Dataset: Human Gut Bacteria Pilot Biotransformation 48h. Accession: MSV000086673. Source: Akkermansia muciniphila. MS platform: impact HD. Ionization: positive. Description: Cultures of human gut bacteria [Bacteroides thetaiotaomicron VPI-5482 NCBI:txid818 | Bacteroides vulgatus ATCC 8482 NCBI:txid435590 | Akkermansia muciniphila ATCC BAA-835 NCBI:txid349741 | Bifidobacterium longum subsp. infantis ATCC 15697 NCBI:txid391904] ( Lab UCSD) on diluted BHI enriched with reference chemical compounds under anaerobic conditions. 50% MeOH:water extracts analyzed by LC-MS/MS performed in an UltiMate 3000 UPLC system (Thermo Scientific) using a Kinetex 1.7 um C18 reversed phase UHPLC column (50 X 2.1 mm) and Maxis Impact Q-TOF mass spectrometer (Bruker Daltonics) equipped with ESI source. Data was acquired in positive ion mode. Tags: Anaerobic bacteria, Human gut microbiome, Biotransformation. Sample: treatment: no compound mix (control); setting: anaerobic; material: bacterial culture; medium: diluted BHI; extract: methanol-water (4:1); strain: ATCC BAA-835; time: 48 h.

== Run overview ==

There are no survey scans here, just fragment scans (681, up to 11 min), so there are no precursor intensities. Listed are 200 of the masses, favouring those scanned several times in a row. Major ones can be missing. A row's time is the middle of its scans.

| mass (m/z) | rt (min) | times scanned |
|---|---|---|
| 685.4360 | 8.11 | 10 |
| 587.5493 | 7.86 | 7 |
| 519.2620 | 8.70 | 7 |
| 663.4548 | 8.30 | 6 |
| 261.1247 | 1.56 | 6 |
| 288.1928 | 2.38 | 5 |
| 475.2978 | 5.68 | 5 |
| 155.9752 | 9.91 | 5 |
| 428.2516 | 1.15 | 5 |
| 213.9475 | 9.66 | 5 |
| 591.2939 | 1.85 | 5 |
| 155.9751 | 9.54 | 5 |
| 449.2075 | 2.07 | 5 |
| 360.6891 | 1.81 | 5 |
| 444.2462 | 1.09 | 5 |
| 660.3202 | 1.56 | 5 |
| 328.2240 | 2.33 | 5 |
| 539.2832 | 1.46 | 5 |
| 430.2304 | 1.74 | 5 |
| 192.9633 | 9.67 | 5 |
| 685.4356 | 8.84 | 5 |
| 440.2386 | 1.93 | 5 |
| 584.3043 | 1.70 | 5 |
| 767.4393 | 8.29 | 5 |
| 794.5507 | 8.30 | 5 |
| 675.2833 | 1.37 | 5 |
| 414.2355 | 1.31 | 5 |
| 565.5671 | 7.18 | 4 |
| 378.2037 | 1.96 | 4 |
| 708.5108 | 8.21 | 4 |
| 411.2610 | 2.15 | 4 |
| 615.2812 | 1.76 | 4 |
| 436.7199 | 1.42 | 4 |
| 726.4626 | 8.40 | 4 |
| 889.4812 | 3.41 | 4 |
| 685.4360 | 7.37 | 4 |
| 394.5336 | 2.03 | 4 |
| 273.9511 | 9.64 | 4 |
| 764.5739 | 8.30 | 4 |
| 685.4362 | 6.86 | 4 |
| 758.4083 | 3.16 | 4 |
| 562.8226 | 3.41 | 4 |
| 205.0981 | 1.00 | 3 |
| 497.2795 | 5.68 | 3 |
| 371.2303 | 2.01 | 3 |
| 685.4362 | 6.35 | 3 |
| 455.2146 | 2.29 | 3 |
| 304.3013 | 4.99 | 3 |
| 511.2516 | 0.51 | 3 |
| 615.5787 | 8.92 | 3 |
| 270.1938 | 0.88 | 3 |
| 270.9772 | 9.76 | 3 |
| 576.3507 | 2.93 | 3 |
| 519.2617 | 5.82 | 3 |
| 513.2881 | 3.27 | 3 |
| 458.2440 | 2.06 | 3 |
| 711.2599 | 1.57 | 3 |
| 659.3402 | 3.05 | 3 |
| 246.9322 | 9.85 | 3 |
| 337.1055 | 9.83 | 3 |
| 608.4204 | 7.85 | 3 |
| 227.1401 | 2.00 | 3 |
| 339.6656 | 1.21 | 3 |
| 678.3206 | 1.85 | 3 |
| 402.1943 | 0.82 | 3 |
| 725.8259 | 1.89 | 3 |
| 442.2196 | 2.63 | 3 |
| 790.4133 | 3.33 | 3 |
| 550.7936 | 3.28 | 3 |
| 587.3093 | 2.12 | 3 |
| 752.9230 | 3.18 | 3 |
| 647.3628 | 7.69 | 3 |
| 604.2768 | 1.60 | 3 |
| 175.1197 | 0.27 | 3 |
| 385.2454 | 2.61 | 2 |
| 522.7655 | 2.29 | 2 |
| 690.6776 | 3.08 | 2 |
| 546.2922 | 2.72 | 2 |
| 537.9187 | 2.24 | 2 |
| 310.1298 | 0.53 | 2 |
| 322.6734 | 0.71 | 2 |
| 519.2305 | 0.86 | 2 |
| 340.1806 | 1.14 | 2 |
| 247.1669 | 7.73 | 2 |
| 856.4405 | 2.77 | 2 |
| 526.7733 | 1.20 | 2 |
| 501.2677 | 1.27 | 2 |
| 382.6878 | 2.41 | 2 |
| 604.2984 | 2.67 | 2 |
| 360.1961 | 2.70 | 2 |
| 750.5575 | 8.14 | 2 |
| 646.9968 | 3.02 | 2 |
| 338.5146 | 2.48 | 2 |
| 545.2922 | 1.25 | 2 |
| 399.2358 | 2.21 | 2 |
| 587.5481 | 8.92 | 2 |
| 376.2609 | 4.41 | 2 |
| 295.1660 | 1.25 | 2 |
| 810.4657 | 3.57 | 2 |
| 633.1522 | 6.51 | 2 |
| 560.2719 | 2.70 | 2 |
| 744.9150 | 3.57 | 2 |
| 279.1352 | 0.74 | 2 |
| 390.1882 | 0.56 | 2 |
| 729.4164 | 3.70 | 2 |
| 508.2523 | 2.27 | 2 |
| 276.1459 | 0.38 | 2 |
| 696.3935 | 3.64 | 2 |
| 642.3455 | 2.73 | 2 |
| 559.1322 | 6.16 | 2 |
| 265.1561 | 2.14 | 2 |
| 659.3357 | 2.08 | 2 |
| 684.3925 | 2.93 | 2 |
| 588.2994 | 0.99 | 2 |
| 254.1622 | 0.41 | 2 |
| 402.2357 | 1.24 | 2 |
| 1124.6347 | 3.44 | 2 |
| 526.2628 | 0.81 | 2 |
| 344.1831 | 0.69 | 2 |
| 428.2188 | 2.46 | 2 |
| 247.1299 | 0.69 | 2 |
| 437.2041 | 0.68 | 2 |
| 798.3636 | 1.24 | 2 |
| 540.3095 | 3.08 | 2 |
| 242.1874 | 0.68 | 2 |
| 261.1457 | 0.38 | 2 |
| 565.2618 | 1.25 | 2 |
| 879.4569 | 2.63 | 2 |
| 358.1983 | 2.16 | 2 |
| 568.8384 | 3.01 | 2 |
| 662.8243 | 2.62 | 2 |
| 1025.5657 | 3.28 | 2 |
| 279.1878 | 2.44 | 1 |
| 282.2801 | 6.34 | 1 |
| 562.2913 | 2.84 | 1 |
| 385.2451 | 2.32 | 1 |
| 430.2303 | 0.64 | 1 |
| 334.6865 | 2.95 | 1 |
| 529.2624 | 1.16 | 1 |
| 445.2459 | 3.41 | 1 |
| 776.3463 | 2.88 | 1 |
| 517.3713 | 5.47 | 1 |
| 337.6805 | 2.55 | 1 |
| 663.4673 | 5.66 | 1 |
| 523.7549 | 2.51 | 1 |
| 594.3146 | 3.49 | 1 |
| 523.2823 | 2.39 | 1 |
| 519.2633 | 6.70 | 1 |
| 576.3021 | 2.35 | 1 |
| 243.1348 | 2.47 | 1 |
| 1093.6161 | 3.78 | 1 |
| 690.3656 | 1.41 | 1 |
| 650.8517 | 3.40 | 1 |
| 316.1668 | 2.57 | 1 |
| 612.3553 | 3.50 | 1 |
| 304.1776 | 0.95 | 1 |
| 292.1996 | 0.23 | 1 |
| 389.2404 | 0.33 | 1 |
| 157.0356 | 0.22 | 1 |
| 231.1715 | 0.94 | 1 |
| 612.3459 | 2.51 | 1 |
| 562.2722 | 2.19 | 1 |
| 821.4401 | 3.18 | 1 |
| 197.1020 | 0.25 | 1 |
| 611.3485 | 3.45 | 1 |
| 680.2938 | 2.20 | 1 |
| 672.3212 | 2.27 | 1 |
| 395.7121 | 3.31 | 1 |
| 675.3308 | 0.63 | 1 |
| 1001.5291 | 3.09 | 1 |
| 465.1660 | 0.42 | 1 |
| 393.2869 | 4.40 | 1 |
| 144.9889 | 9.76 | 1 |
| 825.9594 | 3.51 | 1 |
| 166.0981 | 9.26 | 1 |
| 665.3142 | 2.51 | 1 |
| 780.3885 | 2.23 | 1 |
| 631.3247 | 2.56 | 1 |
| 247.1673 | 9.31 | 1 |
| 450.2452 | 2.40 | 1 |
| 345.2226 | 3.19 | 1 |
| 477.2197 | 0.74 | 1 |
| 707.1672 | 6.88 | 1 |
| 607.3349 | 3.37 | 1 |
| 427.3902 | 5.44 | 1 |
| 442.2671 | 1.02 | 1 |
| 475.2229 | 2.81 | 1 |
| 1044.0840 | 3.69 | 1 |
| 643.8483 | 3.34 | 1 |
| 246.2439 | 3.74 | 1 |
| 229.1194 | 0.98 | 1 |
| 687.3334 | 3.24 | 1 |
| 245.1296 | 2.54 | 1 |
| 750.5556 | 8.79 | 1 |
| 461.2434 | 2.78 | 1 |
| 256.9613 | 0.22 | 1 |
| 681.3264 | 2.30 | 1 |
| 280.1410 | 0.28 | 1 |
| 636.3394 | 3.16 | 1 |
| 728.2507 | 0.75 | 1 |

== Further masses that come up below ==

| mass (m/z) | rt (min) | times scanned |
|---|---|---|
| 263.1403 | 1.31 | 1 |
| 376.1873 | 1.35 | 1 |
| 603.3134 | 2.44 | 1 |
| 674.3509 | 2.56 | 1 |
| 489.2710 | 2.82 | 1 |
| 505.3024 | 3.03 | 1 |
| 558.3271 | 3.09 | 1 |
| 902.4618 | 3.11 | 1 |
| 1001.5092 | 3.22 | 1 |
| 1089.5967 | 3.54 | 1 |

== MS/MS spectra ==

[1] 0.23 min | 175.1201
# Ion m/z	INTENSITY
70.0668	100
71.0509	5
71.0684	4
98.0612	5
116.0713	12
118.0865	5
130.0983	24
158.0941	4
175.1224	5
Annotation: [M+H]+ of C6H14N4O2, probably Arginine, NC(N)=NCCCC(N)C(=O)O. Some main peaks are unassigned, so the spectrum may be mixed.

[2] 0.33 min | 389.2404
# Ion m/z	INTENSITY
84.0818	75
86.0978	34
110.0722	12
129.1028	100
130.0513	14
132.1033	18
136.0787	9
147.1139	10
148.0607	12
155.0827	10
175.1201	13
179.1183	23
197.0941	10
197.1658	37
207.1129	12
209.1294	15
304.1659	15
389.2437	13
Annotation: [M+H]+ of C17H32N4O6; a weak lead is Lys-Ile-Glu, CCC(C)C(NC(=O)C(N)CCCCN)C(=O)NC(CCC(=O)O)C(=O)O or something close to it. (p = 0.50). Likely class: Polypeptides.
Fragment ions: 84.0818 = C5H10N+; 86.0978 = C5H12N+; 110.0722 = C5H8N3+; 130.0513 = C5H8NO3+; 132.1033 = C6H14NO2+; 147.1139 = C6H15N2O2+; 148.0607 = C5H10NO4+; 155.0827 = C7H11N2O2+; 175.1201 = C6H15N4O2+; 179.1183 = C10H15N2O+; 197.0941 = C9H13N2O3+; 197.1658 = C11H21N2O+; 207.1129 = C11H15N2O2+; 209.1294 = C11H17N2O2+; 304.1659 = C16H22N3O3+; 389.2437 = precursor
Ranked candidates for C17H32N4O6 [M+H]+: Lys-Ile-Glu, CCC(C)C(NC(=O)C(N)CCCCN)C(=O)NC(CCC(=O)O)C(=O)O 29%; Lys-Leu-Glu, CC(C)CC(NC(=O)C(N)CCCCN)C(=O)NC(CCC(=O)O)C(=O)O 9%; not listed 62%

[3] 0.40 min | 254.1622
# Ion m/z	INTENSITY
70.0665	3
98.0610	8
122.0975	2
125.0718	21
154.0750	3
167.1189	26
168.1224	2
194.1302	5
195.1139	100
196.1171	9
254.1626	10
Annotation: [M+H]+ of C11H19N5O2; a weak lead is Verpacamide A, NC(N)=NCCCC1NC(=O)C2CCCN2C1=O or something close to it. (p = 0.68). Likely class: Carboxylic acids and derivatives.
Fragment ions: 98.0610 = C5H8NO+; 125.0718 = C6H9N2O+; 167.1189 = C9H15N2O+ (loss of C2H5N3O); 194.1302 = C10H16N3O+ (loss of CH4N2O); 195.1139 = C10H15N2O2+ (loss of CH5N3); 254.1626 = precursor

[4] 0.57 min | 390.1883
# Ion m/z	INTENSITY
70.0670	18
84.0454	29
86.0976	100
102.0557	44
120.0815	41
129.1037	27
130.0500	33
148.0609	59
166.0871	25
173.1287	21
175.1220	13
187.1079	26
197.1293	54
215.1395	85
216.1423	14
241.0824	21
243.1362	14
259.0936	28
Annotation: [M+H]+ of C16H27N3O8; a weak lead is Glu-Leu-Glu, CC(C)CC(NC(=O)C(N)CCC(=O)O)C(=O)NC(CCC(=O)O)C(=O)O or something close to it. (p = 0.58). Likely class: Polypeptides.
Fragment ions: 84.0454 = C4H6NO+; 86.0976 = C5H12N+; 102.0557 = C4H8NO2+; 120.0815 = C8H10N+; 130.0500 = C5H8NO3+; 148.0609 = C5H10NO4+; 166.0871 = C9H12NO2+; 173.1287 = C8H17N2O2+; 187.1079 = C8H15N2O3+; 197.1293 = C10H17N2O2+; 215.1395 = C10H19N2O3+; 241.0824 = C10H13N2O5+; 243.1362 = C11H19N2O4+; 259.0936 = C10H15N2O6+

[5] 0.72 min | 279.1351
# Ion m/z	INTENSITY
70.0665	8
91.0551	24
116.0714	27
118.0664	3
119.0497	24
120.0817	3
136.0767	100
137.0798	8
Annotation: [M+H]+, C14H18N2O4, NC(Cc1ccc(O)cc1)C(=O)N1CCCC1C(=O)O, tyrosyl-proline [level 2] Regioisomers cannot be ruled out by MS2. (Carboxylic acids and derivatives).
Fragment ions: 70.0665 = C4H8N+ pyrrolinium (proline/pyrrolidine immonium); 91.0551 = C7H7+ benzyl/tropylium; 116.0714 = C5H10NO2+ from *N1CCCC1C(=O)O; 118.0664 = C8H8N+; 119.0497 = C8H7O+; 136.0767 = C8H10NO+ tyrosine immonium

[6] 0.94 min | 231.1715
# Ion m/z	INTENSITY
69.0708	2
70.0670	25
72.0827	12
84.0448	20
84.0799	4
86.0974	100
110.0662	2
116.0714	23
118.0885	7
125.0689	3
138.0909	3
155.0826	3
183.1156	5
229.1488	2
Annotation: [M+H]+ of C11H22N2O3; a weak lead is H-Ile-Val-OH, CCC(C)C(N)C(=O)NC(C(=O)O)C(C)C or something close to it. (p = 0.58). Likely class: Carboxylic acids and derivatives.
Fragment ions: 84.0448 = C4H6NO+; 86.0974 = C5H12N+; 116.0714 = C5H10NO2+
Ranked candidates for C11H22N2O3 [M+H]+: H-Ile-Val-OH, CCC(C)C(N)C(=O)NC(C(=O)O)C(C)C 11%; Leucylvaline, CC(C)CC(N)C(=O)NC(C(=O)O)C(C)C 9%; not listed 80%

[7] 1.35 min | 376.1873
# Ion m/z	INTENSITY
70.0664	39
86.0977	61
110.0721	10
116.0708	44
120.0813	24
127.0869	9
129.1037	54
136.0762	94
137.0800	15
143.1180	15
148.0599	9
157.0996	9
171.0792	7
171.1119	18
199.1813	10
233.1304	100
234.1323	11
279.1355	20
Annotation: [M+H]+ of C19H25N3O5; a weak lead is Pro-Tyr-Pro, O=C(NC(Cc1ccc(O)cc1)C(=O)N1CCCC1C(=O)O)C1CCCN1 or something close to it. (p = 0.52).
Fragment ions: 70.0664 = C4H8N+; 86.0977 = C5H12N+; 110.0721 = C5H8N3+; 116.0708 = C5H10NO2+; 120.0813 = C8H10N+; 127.0869 = C6H11N2O+; 136.0762 = C8H10NO+; 143.1180 = C7H15N2O+; 148.0599 = C5H10NO4+; 233.1304 = C13H17N2O2+; 279.1355 = C14H19N2O4+ (loss of C5H7NO)
Ranked candidates for C19H25N3O5 [M+H]+: Pro-Tyr-Pro, O=C(NC(Cc1ccc(O)cc1)C(=O)N1CCCC1C(=O)O)C1CCCN1 32%; Tyr-Pro-Pro, NC(Cc1ccc(O)cc1)C(=O)N1CCCC1C(=O)N1CCCC1C(=O)O 4%; not listed 64%

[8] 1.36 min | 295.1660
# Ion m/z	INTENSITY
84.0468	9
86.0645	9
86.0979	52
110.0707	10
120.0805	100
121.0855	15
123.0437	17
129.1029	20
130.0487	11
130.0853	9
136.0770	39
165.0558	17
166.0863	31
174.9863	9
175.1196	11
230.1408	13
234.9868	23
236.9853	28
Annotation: [M+H]+ of C15H22N2O4; a weak lead is H-Leu-Tyr-OH, CC(C)CC(N)C(=O)NC(Cc1ccc(O)cc1)C(=O)O or something close to it. (p = 0.64). Likely class: Carboxylic acids and derivatives.
Fragment ions: 86.0979 = C5H12N+; 120.0805 = C8H10N+; 123.0437 = C7H7O2+; 136.0770 = C8H10NO+; 165.0558 = C9H9O3+; 166.0863 = C9H12NO2+; 230.1408 = C11H20NO4+ (loss of C4H3N)
Ranked candidates for C15H22N2O4 [M+H]+: H-Leu-Tyr-OH, CC(C)CC(N)C(=O)NC(Cc1ccc(O)cc1)C(=O)O 8%; 2-(6-aminohexanoylamino)-3-(4-hydroxyphenyl)propanoic acid, NCCCCCC(=O)NC(Cc1ccc(O)cc1)C(=O)O 3%; not listed 89%

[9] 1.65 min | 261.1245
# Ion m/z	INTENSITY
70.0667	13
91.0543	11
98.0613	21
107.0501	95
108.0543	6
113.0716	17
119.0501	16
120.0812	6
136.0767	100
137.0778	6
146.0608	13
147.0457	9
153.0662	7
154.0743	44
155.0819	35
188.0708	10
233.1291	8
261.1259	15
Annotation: Neutral formula C14H16N2O3 ([M+H]+); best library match cyclo(tyrosyl-prolyl), SMILES O=C1C(Cc2ccc(O)cc2)N=C(O)C2CCCN12. Stereochemistry is not determined. (Organic acids and derivatives > Carboxylic acids and derivatives).
Fragment ions: 91.0543 = C7H7+ benzyl/tropylium; 98.0613 = C5H8NO+; 107.0501 = C7H7O+ hydroxybenzyl; 113.0716 = C5H9N2O+; 119.0501 = C8H7O+; 136.0767 = C8H10NO+ tyrosine immonium; 147.0457 = C9H7O2+; 153.0662 = C7H9N2O2+ from *C1N=C(O)C2CCCN2C1=O; 154.0743 = C7H10N2O2+•; 155.0819 = C7H11N2O2+ from *C1N=C(O)C2CCCN2C1=O; 233.1291 = C13H17N2O2+ (loss of CO); 261.1259 = precursor

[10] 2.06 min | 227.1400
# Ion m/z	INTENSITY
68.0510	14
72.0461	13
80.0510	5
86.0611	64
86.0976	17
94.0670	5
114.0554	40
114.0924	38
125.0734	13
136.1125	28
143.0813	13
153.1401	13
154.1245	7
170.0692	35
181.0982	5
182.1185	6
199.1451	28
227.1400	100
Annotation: Tentative: cyclo(L-Leu-L-4-Hyp) (C11H18N2O3, [M+H]+), CC(C)CC1NC(=O)C2CC(O)CN2C1=O, or a close isomer. Compound class: Organic acids and derivatives > Carboxylic acids and derivatives.
Fragment ions: 86.0611 = C4H8NO+; 86.0976 = C5H12N+; 114.0554 = C5H8NO2+; 114.0924 = C6H12NO+; 136.1125 = C9H14N+ (loss of C2H5NO3); 143.0813 = C6H11N2O2+ (loss of C5H8O); 153.1401 = C9H17N2+ (loss of C2H2O3); 170.0692 = C7H10N2O3+•; 182.1185 = C10H16NO2+ (loss of CH3NO); 199.1451 = C10H19N2O2+ (loss of CO); 227.1400 = precursor

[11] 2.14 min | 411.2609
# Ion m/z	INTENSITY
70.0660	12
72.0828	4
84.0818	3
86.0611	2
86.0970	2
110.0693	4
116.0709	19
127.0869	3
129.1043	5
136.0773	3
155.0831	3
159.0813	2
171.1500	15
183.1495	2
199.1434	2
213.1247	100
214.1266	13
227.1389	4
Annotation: Likely CC(C)C(N)C(=O)NC(C(=O)N1CCCC1C(=O)N1CCCC1C(=O)O)C(C)C or a close isomer (C20H34N4O5, [M+H]+). (p = 0.73). Likely class: Polypeptides.
Fragment ions: 70.0660 = C4H8N+; 116.0709 = C5H10NO2+; 171.1500 = C9H19N2O+; 213.1247 = C10H17N2O3+; 227.1389 = C11H19N2O3+

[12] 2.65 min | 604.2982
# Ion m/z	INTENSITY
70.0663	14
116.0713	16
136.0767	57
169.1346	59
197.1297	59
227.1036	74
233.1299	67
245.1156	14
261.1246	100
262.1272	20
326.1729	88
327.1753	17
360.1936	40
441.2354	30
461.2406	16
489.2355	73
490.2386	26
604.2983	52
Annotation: Likely beta-casochemotide-1, CC(C)C(NC(=O)C1CCCN1C(=O)C(N)Cc1ccc(O)cc1)C(=O)NC(CCC(=O)O)C(=O)N1CCCC1C(=O)O or a close isomer (C29H41N5O9, [M+H]+). (p = 0.74). Likely class: Polypeptides.
Fragment ions: 70.0663 = C4H8N+; 116.0713 = C5H10NO2+; 136.0767 = C8H10NO+; 169.1346 = C9H17N2O+; 197.1297 = C10H17N2O2+; 227.1036 = C10H15N2O4+; 233.1299 = C13H17N2O2+; 245.1156 = C10H17N2O5+; 261.1246 = C14H17N2O3+; 326.1729 = C15H24N3O5+; 360.1936 = C19H26N3O4+; 441.2354 = C20H33N4O7+; 461.2406 = C23H33N4O6+; 489.2355 = C24H33N4O7+; 604.2983 = precursor

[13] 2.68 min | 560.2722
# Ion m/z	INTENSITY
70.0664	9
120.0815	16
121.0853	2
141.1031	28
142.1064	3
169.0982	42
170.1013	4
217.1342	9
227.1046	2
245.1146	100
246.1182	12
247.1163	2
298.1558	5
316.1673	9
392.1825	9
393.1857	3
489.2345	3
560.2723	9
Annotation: Likely CC(N)C(=O)N1CCCC1C(=O)NC(Cc1ccccc1)C(=O)N1CCCC1C(=O)NC(CCC(=O)O)C(=O)O or a close isomer (C27H37N5O8, [M+H]+). (p = 0.78). Likely class: Polypeptides.
Fragment ions: 70.0664 = C4H8N+; 120.0815 = C8H10N+; 141.1031 = C7H13N2O+; 169.0982 = C8H13N2O2+; 217.1342 = C13H17N2O+; 245.1146 = C10H17N2O5+; 298.1558 = C17H20N3O2+; 316.1673 = C17H22N3O3+; 392.1825 = C19H26N3O6+; 560.2723 = precursor

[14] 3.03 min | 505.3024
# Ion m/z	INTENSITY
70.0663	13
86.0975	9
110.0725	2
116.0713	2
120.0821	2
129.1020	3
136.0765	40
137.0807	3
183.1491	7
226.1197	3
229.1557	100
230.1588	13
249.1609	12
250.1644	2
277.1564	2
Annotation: [M+H]+ of C26H40N4O6; a weak lead is CCC(C)C(NC(=O)C1CCCN1C(=O)C(NC(=O)C(N)Cc1ccc(O)cc1)C(C)CC)C(=O)O or something close to it. (p = 0.53).
Fragment ions: 70.0663 = C4H8N+; 86.0975 = C5H12N+; 136.0765 = C8H10NO+; 183.1491 = C10H19N2O+; 229.1557 = C11H21N2O3+; 249.1609 = C14H21N2O2+

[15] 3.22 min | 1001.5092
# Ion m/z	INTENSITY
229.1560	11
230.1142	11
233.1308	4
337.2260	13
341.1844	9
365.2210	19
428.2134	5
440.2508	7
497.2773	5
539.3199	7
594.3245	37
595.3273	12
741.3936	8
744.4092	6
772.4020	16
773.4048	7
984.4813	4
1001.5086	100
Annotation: [M+H]+ of C50H68N10O12; a weak lead is CCC(C)C(NC(=O)C1CCCN1C(=O)CNC(=O)C1CCCN1C(=O)C(Cc1ccccc1)NC(=O)C1CCCN1C(=O)C(N)Cc1ccc(O)cc1)C(=O)N1CCCC1C(=O)NC(CC(N)=O)C(=O)O or something close to it. (p = 0.50). Likely class: Carboxylic acids and derivatives.
Fragment ions: 229.1560 = C11H21N2O3+; 233.1308 = C13H17N2O2+; 984.4813 = C50H66N9O12+ (loss of NH3); 1001.5086 = precursor
Ranked candidates for C50H68N10O12 [M+H]+: CCC(C)C(NC(=O)C1CCCN1C(=O)CNC(=O)C1CCCN1C(=O)C(Cc1ccccc1)NC(=O)C1CCCN1C(=O)C(N)Cc1ccc(O)cc1)C(=O)N1CCCC1C(=O)NC(CC(N)=O)C(=O)O 38%; not listed 62%

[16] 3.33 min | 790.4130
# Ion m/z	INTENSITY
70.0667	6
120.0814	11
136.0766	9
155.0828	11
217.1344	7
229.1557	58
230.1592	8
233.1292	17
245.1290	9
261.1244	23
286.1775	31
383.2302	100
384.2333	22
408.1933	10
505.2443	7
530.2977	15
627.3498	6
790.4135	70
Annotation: Likely CCC(C)C(NC(=O)C1CCCN1C(=O)CNC(=O)C1CCCN1C(=O)C(Cc1ccccc1)NC(=O)C1CCCN1C(=O)C(N)Cc1ccc(O)cc1)C(=O)O or a close isomer (C41H55N7O9, [M+H]+). (p = 0.73).
Fragment ions: 120.0814 = C8H10N+; 136.0766 = C8H10NO+; 155.0828 = C7H11N2O2+; 217.1344 = C13H17N2O+; 229.1557 = C11H21N2O3+; 233.1292 = C13H17N2O2+; 245.1290 = C14H17N2O2+; 261.1244 = C14H17N2O3+; 790.4135 = precursor

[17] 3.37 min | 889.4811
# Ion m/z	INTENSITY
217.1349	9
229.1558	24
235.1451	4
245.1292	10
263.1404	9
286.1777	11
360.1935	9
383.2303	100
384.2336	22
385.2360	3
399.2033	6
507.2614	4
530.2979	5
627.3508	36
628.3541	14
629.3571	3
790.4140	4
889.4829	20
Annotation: [M+H]+ of C46H64N8O10; a weak lead is CCC(C)C(NC(=O)C1CCCN1C(=O)CNC(=O)C1CCCN1C(=O)C(Cc1ccccc1)NC(=O)C1CCCN1C(=O)C(Cc1ccc(O)cc1)NC(=O)C(N)C(C)C)C(=O)O or something close to it. (p = 0.51). Likely class: Carboxylic acids and derivatives.
Fragment ions: 217.1349 = C13H17N2O+; 229.1558 = C11H21N2O3+; 235.1451 = C13H19N2O2+; 245.1292 = C14H17N2O2+; 263.1404 = C14H19N2O3+; 889.4829 = precursor
Ranked candidates for C46H64N8O10 [M+H]+: CCC(C)C(NC(=O)C1CCCN1C(=O)CNC(=O)C1CCCN1C(=O)C(Cc1ccccc1)NC(=O)C1CCCN1C(=O)C(Cc1ccc(O)cc1)NC(=O)C(N)C(C)C)C(=O)O 38%; not listed 62%

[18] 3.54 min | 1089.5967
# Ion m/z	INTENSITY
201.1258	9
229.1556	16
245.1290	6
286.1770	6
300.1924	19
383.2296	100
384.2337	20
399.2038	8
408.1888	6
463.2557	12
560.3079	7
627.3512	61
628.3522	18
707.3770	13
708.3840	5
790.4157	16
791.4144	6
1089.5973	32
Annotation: [M+H]+ of C55H80N10O13; a weak lead is CCC(C)C(NC(=O)C1CCCN1C(=O)CNC(=O)C1CCCN1C(=O)C(Cc1ccccc1)NC(=O)C1CCCN1C(=O)C(Cc1ccc(O)cc1)NC(=O)C(NC(=O)C(CC(C)C)NC(=O)C(N)CO)C(C)C)C(=O)O or something close to it. (p = 0.50). Likely class: Polypeptides.
Fragment ions: 229.1556 = C11H21N2O3+; 245.1290 = C14H17N2O2+; 1089.5973 = precursor

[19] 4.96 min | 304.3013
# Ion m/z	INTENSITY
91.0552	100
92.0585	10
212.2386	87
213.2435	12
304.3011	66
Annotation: [M]+ of C21H38N: Benzododecinium, CCCCCCCCCCCC[N+](C)(C)Cc1ccccc1, or an isomer much like it. (p = 0.96). Likely class: Benzene and substituted derivatives.
Fragment ions: 91.0552 = C7H7+; 212.2386 = C14H30N+ (loss of C7H8); 304.3011 = precursor

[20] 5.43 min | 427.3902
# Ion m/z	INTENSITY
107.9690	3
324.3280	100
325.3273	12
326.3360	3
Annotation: [M+H]+ of C25H50N2O3; a weak lead is carboxymethyl-dimethyl-[3-(octadecanoylamino)propyl]azanium, CCCCCCCCCCCCCCCCCC(=O)NCCC[N+](C)(C)CC(=O)[O-] or something close to it. (p = 0.69).
Fragment ions: 324.3280 = C21H42NO+

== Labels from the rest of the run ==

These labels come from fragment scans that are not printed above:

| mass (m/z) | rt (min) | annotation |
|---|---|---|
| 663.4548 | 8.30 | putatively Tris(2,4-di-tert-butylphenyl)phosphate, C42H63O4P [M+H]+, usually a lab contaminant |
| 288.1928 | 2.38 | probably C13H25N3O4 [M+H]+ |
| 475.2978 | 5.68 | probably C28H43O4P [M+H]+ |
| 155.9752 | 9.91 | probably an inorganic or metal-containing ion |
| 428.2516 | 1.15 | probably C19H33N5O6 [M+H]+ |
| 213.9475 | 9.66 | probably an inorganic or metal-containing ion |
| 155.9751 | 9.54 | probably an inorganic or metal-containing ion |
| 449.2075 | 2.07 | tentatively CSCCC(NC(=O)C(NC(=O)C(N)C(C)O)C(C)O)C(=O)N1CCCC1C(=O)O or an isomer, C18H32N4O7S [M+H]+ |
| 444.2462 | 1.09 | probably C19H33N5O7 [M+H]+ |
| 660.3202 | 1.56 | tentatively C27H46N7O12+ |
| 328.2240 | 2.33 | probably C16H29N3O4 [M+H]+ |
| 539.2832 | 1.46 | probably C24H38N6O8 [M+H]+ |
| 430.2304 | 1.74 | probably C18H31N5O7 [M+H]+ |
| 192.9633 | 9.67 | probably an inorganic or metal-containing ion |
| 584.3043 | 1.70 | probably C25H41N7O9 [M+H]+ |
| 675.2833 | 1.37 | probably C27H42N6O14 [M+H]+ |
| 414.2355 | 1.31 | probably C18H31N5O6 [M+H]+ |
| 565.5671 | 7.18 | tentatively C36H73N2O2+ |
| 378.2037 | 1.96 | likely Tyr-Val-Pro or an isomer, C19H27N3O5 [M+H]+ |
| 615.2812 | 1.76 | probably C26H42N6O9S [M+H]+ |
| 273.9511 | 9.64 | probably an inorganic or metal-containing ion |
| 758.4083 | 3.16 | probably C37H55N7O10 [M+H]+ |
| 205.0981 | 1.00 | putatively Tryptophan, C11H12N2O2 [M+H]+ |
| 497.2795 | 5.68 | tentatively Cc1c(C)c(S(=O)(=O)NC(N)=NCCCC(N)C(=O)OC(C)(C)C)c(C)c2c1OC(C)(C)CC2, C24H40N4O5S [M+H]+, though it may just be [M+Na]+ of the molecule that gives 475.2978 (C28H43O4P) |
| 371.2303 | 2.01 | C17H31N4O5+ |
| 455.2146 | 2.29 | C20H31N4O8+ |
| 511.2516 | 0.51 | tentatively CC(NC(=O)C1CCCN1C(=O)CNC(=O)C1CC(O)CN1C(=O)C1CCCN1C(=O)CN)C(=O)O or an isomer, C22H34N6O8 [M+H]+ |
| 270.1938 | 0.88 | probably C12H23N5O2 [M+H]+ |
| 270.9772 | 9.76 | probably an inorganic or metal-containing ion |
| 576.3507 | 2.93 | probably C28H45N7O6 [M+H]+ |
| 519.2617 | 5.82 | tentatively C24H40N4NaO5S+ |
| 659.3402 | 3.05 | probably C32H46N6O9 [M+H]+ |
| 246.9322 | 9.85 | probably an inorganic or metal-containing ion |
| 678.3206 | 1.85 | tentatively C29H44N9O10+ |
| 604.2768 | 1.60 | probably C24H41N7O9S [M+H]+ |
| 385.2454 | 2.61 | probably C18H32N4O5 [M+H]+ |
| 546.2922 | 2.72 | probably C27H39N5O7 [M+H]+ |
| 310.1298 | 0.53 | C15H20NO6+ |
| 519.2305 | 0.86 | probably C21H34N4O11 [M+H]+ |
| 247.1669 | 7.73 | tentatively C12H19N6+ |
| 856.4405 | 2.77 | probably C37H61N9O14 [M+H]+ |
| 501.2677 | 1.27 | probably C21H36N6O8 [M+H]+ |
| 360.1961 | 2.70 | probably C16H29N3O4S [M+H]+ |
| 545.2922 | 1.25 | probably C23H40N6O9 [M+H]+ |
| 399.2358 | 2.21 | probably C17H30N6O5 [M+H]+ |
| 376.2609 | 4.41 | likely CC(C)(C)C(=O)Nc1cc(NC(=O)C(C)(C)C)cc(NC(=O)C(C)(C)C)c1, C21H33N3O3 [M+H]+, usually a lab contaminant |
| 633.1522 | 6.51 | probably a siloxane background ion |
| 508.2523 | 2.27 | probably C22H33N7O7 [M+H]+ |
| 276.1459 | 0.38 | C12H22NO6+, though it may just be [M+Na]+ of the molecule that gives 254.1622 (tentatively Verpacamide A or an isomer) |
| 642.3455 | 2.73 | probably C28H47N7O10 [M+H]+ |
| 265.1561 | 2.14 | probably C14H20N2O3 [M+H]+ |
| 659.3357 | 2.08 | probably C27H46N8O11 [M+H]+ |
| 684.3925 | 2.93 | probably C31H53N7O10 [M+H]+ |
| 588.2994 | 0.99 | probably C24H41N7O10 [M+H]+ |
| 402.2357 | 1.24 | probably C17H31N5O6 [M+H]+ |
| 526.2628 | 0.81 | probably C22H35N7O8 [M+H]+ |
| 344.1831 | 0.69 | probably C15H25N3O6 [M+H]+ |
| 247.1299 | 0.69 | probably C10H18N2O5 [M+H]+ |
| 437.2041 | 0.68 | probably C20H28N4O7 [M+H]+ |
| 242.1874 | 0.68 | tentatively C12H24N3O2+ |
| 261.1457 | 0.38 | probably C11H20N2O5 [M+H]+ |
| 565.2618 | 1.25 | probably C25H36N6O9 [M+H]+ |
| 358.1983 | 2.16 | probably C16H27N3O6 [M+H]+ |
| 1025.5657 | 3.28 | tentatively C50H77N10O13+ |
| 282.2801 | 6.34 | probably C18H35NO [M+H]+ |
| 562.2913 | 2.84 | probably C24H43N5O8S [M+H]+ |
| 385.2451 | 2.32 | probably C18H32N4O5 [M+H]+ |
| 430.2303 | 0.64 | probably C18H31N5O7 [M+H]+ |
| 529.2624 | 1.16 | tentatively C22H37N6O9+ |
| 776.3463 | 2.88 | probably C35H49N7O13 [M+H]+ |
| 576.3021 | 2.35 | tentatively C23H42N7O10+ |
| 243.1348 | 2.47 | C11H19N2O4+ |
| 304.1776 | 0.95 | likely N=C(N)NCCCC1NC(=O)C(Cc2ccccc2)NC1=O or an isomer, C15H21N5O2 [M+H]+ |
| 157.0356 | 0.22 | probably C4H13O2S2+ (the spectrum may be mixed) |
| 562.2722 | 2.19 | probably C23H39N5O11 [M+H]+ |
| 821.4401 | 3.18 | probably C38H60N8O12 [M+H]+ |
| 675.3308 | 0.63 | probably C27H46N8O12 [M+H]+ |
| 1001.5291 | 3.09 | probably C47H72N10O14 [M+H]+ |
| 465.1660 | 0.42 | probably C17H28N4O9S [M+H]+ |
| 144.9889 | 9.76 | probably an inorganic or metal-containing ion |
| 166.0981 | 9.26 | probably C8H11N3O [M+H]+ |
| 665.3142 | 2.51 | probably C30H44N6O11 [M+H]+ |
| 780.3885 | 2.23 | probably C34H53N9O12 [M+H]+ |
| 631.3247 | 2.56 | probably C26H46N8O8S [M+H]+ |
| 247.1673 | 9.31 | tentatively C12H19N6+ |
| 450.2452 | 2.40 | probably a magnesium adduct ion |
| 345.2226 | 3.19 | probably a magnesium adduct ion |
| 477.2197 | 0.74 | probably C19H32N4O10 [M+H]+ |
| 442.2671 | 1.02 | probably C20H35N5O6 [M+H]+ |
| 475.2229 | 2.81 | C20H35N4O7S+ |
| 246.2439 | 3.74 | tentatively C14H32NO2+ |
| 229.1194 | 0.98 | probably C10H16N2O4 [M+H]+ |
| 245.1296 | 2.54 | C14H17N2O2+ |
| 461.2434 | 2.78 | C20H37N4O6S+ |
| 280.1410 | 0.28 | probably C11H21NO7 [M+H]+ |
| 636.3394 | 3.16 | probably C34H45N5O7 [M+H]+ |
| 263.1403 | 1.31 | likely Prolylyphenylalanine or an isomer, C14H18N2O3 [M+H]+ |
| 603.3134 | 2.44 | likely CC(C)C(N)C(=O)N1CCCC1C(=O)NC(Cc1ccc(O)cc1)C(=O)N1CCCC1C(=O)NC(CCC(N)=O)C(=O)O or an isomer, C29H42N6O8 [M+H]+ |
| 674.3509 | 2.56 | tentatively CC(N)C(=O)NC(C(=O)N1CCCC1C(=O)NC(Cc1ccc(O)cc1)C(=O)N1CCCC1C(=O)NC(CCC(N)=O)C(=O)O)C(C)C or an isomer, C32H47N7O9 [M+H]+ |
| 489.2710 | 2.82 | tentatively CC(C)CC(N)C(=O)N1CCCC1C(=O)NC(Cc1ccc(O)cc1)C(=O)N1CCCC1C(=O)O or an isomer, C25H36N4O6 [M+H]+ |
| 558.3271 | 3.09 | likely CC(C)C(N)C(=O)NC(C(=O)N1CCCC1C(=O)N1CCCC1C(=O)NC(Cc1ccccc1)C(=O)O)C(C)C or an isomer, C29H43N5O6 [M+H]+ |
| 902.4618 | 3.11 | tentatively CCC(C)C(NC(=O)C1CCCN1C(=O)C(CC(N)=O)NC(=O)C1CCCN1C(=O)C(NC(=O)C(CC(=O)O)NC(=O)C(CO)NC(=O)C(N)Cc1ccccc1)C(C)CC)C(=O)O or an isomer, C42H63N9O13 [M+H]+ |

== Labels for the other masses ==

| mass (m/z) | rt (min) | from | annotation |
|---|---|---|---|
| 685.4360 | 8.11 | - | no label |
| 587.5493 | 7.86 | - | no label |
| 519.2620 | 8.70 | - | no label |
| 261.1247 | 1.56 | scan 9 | putatively cyclo(tyrosyl-prolyl), C14H16N2O3 [M+H]+ |
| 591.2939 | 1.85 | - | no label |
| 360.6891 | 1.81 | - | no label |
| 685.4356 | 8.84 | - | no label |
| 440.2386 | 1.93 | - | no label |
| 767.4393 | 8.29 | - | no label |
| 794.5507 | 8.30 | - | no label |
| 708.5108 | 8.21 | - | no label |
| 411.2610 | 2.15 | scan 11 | likely CC(C)C(N)C(=O)NC(C(=O)N1CCCC1C(=O)N1CCCC1C(=O)O)C(C)C or an isomer, C20H34N4O5 [M+H]+ |
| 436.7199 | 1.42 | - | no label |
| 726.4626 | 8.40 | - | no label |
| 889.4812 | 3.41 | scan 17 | tentatively CCC(C)C(NC(=O)C1CCCN1C(=O)CNC(=O)C1CCCN1C(=O)C(Cc1ccccc1)NC(=O)C1CCCN1C(=O)C(Cc1ccc(O)cc1)NC(=O)C(N)C(C)C)C(=O)O or an isomer, C46H64N8O10 [M+H]+ |
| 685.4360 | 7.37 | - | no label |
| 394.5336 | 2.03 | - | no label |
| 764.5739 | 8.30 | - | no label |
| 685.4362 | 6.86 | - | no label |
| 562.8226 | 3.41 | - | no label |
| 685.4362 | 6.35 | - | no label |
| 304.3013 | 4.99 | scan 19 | Benzododecinium or an isomer, C21H38N [M]+, usually a lab contaminant |
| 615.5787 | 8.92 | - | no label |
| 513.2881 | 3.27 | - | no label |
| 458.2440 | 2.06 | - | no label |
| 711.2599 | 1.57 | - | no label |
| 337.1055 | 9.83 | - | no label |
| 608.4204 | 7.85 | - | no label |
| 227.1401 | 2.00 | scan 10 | tentatively cyclo(L-Leu-L-4-Hyp) or an isomer, C11H18N2O3 [M+H]+ |
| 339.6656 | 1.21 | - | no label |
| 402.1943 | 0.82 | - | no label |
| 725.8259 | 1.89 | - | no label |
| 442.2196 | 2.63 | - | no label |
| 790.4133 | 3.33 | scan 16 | likely CCC(C)C(NC(=O)C1CCCN1C(=O)CNC(=O)C1CCCN1C(=O)C(Cc1ccccc1)NC(=O)C1CCCN1C(=O)C(N)Cc1ccc(O)cc1)C(=O)O or an isomer, C41H55N7O9 [M+H]+ |
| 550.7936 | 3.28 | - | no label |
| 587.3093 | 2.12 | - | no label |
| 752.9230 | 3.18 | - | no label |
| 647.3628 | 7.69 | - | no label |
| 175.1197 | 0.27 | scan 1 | likely Arginine, C6H14N4O2 [M+H]+ (the spectrum may be mixed) |
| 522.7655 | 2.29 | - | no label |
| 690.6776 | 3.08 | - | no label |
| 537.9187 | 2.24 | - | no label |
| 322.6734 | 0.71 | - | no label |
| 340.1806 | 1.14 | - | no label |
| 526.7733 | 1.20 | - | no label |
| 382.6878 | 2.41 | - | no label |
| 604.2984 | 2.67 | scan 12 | likely beta-casochemotide-1 or an isomer, C29H41N5O9 [M+H]+ |
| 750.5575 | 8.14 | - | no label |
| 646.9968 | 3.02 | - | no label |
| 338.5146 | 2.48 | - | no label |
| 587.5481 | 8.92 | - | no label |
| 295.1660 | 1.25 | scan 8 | tentatively H-Leu-Tyr-OH or an isomer, C15H22N2O4 [M+H]+ |
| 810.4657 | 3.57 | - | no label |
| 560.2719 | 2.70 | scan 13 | likely CC(N)C(=O)N1CCCC1C(=O)NC(Cc1ccccc1)C(=O)N1CCCC1C(=O)NC(CCC(=O)O)C(=O)O or an isomer, C27H37N5O8 [M+H]+ |
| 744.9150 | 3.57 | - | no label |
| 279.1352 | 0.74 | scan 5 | putatively tyrosyl-proline, C14H18N2O4 [M+H]+ |
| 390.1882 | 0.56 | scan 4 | tentatively Glu-Leu-Glu or an isomer, C16H27N3O8 [M+H]+ |
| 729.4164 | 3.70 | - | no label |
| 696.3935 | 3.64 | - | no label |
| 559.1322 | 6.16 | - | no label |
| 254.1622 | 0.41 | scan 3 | tentatively Verpacamide A or an isomer, C11H19N5O2 [M+H]+ |
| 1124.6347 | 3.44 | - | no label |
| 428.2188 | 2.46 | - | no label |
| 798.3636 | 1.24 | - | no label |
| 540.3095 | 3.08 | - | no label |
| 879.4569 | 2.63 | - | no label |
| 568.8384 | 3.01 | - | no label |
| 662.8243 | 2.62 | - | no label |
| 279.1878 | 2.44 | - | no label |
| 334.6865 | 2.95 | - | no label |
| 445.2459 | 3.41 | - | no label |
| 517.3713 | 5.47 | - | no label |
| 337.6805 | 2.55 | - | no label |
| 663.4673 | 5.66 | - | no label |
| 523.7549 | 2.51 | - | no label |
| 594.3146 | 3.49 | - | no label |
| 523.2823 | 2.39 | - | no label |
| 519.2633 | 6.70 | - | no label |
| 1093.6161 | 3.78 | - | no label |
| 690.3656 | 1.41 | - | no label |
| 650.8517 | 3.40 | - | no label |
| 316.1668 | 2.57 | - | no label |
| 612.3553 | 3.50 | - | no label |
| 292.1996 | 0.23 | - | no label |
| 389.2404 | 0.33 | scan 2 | tentatively Lys-Ile-Glu or an isomer, C17H32N4O6 [M+H]+ |
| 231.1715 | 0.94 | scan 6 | tentatively H-Ile-Val-OH or an isomer, C11H22N2O3 [M+H]+ |
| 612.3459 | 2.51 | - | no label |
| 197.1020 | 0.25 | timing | probably [M+Na]+ of the molecule that gives 175.1197 (likely Arginine) |
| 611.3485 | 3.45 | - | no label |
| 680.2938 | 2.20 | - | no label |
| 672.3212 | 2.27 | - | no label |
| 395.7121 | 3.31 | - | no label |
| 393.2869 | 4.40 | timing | probably [M+NH4]+ of the molecule that gives 376.2609 (C21H33N3O3), usually a lab contaminant |
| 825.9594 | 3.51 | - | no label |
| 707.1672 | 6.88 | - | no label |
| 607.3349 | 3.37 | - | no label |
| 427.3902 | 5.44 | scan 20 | tentatively carboxymethyl-dimethyl-[3-(octadecanoylamino)propyl]azanium or an isomer, C25H50N2O3 [M+H]+, usually a lab contaminant |
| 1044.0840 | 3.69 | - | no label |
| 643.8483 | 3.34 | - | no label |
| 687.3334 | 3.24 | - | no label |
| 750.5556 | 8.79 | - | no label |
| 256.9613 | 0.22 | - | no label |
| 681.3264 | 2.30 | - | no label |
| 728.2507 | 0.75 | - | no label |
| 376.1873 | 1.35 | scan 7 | tentatively Pro-Tyr-Pro or an isomer, C19H25N3O5 [M+H]+ |
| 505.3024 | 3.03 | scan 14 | tentatively CCC(C)C(NC(=O)C1CCCN1C(=O)C(NC(=O)C(N)Cc1ccc(O)cc1)C(C)CC)C(=O)O or an isomer, C26H40N4O6 [M+H]+ |
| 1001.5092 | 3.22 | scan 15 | tentatively CCC(C)C(NC(=O)C1CCCN1C(=O)CNC(=O)C1CCCN1C(=O)C(Cc1ccccc1)NC(=O)C1CCCN1C(=O)C(N)Cc1ccc(O)cc1)C(=O)N1CCCC1C(=O)NC(CC(N)=O)C(=O)O or an isomer, C50H68N10O12 [M+H]+ |
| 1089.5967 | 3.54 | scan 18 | tentatively CCC(C)C(NC(=O)C1CCCN1C(=O)CNC(=O)C1CCCN1C(=O)C(Cc1ccccc1)NC(=O)C1CCCN1C(=O)C(Cc1ccc(O)cc1)NC(=O)C(NC(=O)C(CC(C)C)NC(=O)C(N)CO)C(C)C)C(=O)O or an isomer, C55H80N10O13 [M+H]+ |

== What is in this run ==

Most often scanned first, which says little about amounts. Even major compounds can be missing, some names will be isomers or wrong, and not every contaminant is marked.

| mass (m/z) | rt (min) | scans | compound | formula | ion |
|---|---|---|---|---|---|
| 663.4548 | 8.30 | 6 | putatively Tris(2,4-di-tert-butylphenyl)phosphate, usually a lab contaminant | C42H63O4P | [M+H]+ |
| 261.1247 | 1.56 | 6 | putatively cyclo(tyrosyl-prolyl) | C14H16N2O3 | [M+H]+ |
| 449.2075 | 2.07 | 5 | tentatively CSCCC(NC(=O)C(NC(=O)C(N)C(C)O)C(C)O)C(=O)N1CCCC1C(=O)O or an isomer | C18H32N4O7S | [M+H]+ |
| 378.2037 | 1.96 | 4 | likely Tyr-Val-Pro or an isomer | C19H27N3O5 | [M+H]+ |
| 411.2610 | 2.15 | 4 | likely CC(C)C(N)C(=O)NC(C(=O)N1CCCC1C(=O)N1CCCC1C(=O)O)C(C)C or an isomer | C20H34N4O5 | [M+H]+ |
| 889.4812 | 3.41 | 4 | tentatively CCC(C)C(NC(=O)C1CCCN1C(=O)CNC(=O)C1CCCN1C(=O)C(Cc1ccccc1)NC(=O)C1CCCN1C(=O)C(Cc1ccc(O)cc1)NC(=O)C(N)C(C)C)C(=O)O or an isomer | C46H64N8O10 | [M+H]+ |
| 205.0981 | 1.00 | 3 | putatively Tryptophan | C11H12N2O2 | [M+H]+ |
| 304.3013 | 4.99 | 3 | Benzododecinium or an isomer, usually a lab contaminant | C21H38N | [M]+ |
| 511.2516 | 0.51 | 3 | tentatively CC(NC(=O)C1CCCN1C(=O)CNC(=O)C1CC(O)CN1C(=O)C1CCCN1C(=O)CN)C(=O)O or an isomer | C22H34N6O8 | [M+H]+ |
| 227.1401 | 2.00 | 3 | tentatively cyclo(L-Leu-L-4-Hyp) or an isomer | C11H18N2O3 | [M+H]+ |
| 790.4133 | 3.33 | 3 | likely CCC(C)C(NC(=O)C1CCCN1C(=O)CNC(=O)C1CCCN1C(=O)C(Cc1ccccc1)NC(=O)C1CCCN1C(=O)C(N)Cc1ccc(O)cc1)C(=O)O or an isomer | C41H55N7O9 | [M+H]+ |
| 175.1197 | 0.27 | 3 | likely Arginine (the spectrum may be mixed) | C6H14N4O2 | [M+H]+ |
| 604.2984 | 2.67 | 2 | likely beta-casochemotide-1 or an isomer | C29H41N5O9 | [M+H]+ |
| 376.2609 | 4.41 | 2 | likely CC(C)(C)C(=O)Nc1cc(NC(=O)C(C)(C)C)cc(NC(=O)C(C)(C)C)c1, usually a lab contaminant | C21H33N3O3 | [M+H]+ |
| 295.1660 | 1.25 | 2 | tentatively H-Leu-Tyr-OH or an isomer | C15H22N2O4 | [M+H]+ |
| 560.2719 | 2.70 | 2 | likely CC(N)C(=O)N1CCCC1C(=O)NC(Cc1ccccc1)C(=O)N1CCCC1C(=O)NC(CCC(=O)O)C(=O)O or an isomer | C27H37N5O8 | [M+H]+ |
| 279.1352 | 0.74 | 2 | putatively tyrosyl-proline | C14H18N2O4 | [M+H]+ |
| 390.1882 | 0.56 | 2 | tentatively Glu-Leu-Glu or an isomer | C16H27N3O8 | [M+H]+ |
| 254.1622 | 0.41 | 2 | tentatively Verpacamide A or an isomer | C11H19N5O2 | [M+H]+ |
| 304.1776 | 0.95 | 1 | likely N=C(N)NCCCC1NC(=O)C(Cc2ccccc2)NC1=O or an isomer | C15H21N5O2 | [M+H]+ |
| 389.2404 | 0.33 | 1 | tentatively Lys-Ile-Glu or an isomer | C17H32N4O6 | [M+H]+ |
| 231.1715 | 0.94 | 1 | tentatively H-Ile-Val-OH or an isomer | C11H22N2O3 | [M+H]+ |
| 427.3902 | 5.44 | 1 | tentatively carboxymethyl-dimethyl-[3-(octadecanoylamino)propyl]azanium or an isomer, usually a lab contaminant | C25H50N2O3 | [M+H]+ |
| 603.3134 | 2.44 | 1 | likely CC(C)C(N)C(=O)N1CCCC1C(=O)NC(Cc1ccc(O)cc1)C(=O)N1CCCC1C(=O)NC(CCC(N)=O)C(=O)O or an isomer | C29H42N6O8 | [M+H]+ |
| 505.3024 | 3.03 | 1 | tentatively CCC(C)C(NC(=O)C1CCCN1C(=O)C(NC(=O)C(N)Cc1ccc(O)cc1)C(C)CC)C(=O)O or an isomer | C26H40N4O6 | [M+H]+ |
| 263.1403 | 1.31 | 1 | likely Prolylyphenylalanine or an isomer | C14H18N2O3 | [M+H]+ |
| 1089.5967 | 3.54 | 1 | tentatively CCC(C)C(NC(=O)C1CCCN1C(=O)CNC(=O)C1CCCN1C(=O)C(Cc1ccccc1)NC(=O)C1CCCN1C(=O)C(Cc1ccc(O)cc1)NC(=O)C(NC(=O)C(CC(C)C)NC(=O)C(N)CO)C(C)C)C(=O)O or an isomer | C55H80N10O13 | [M+H]+ |
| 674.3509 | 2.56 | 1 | tentatively CC(N)C(=O)NC(C(=O)N1CCCC1C(=O)NC(Cc1ccc(O)cc1)C(=O)N1CCCC1C(=O)NC(CCC(N)=O)C(=O)O)C(C)C or an isomer | C32H47N7O9 | [M+H]+ |
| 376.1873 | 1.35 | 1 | tentatively Pro-Tyr-Pro or an isomer | C19H25N3O5 | [M+H]+ |
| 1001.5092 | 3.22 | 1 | tentatively CCC(C)C(NC(=O)C1CCCN1C(=O)CNC(=O)C1CCCN1C(=O)C(Cc1ccccc1)NC(=O)C1CCCN1C(=O)C(N)Cc1ccc(O)cc1)C(=O)N1CCCC1C(=O)NC(CC(N)=O)C(=O)O or an isomer | C50H68N10O12 | [M+H]+ |
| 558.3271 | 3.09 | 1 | likely CC(C)C(N)C(=O)NC(C(=O)N1CCCC1C(=O)N1CCCC1C(=O)NC(Cc1ccccc1)C(=O)O)C(C)C or an isomer | C29H43N5O6 | [M+H]+ |
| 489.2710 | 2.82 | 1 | tentatively CC(C)CC(N)C(=O)N1CCCC1C(=O)NC(Cc1ccc(O)cc1)C(=O)N1CCCC1C(=O)O or an isomer | C25H36N4O6 | [M+H]+ |
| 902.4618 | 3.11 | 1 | tentatively CCC(C)C(NC(=O)C1CCCN1C(=O)C(CC(N)=O)NC(=O)C1CCCN1C(=O)C(NC(=O)C(CC(=O)O)NC(=O)C(CO)NC(=O)C(N)Cc1ccccc1)C(C)CC)C(=O)O or an isomer | C42H63N9O13 | [M+H]+ |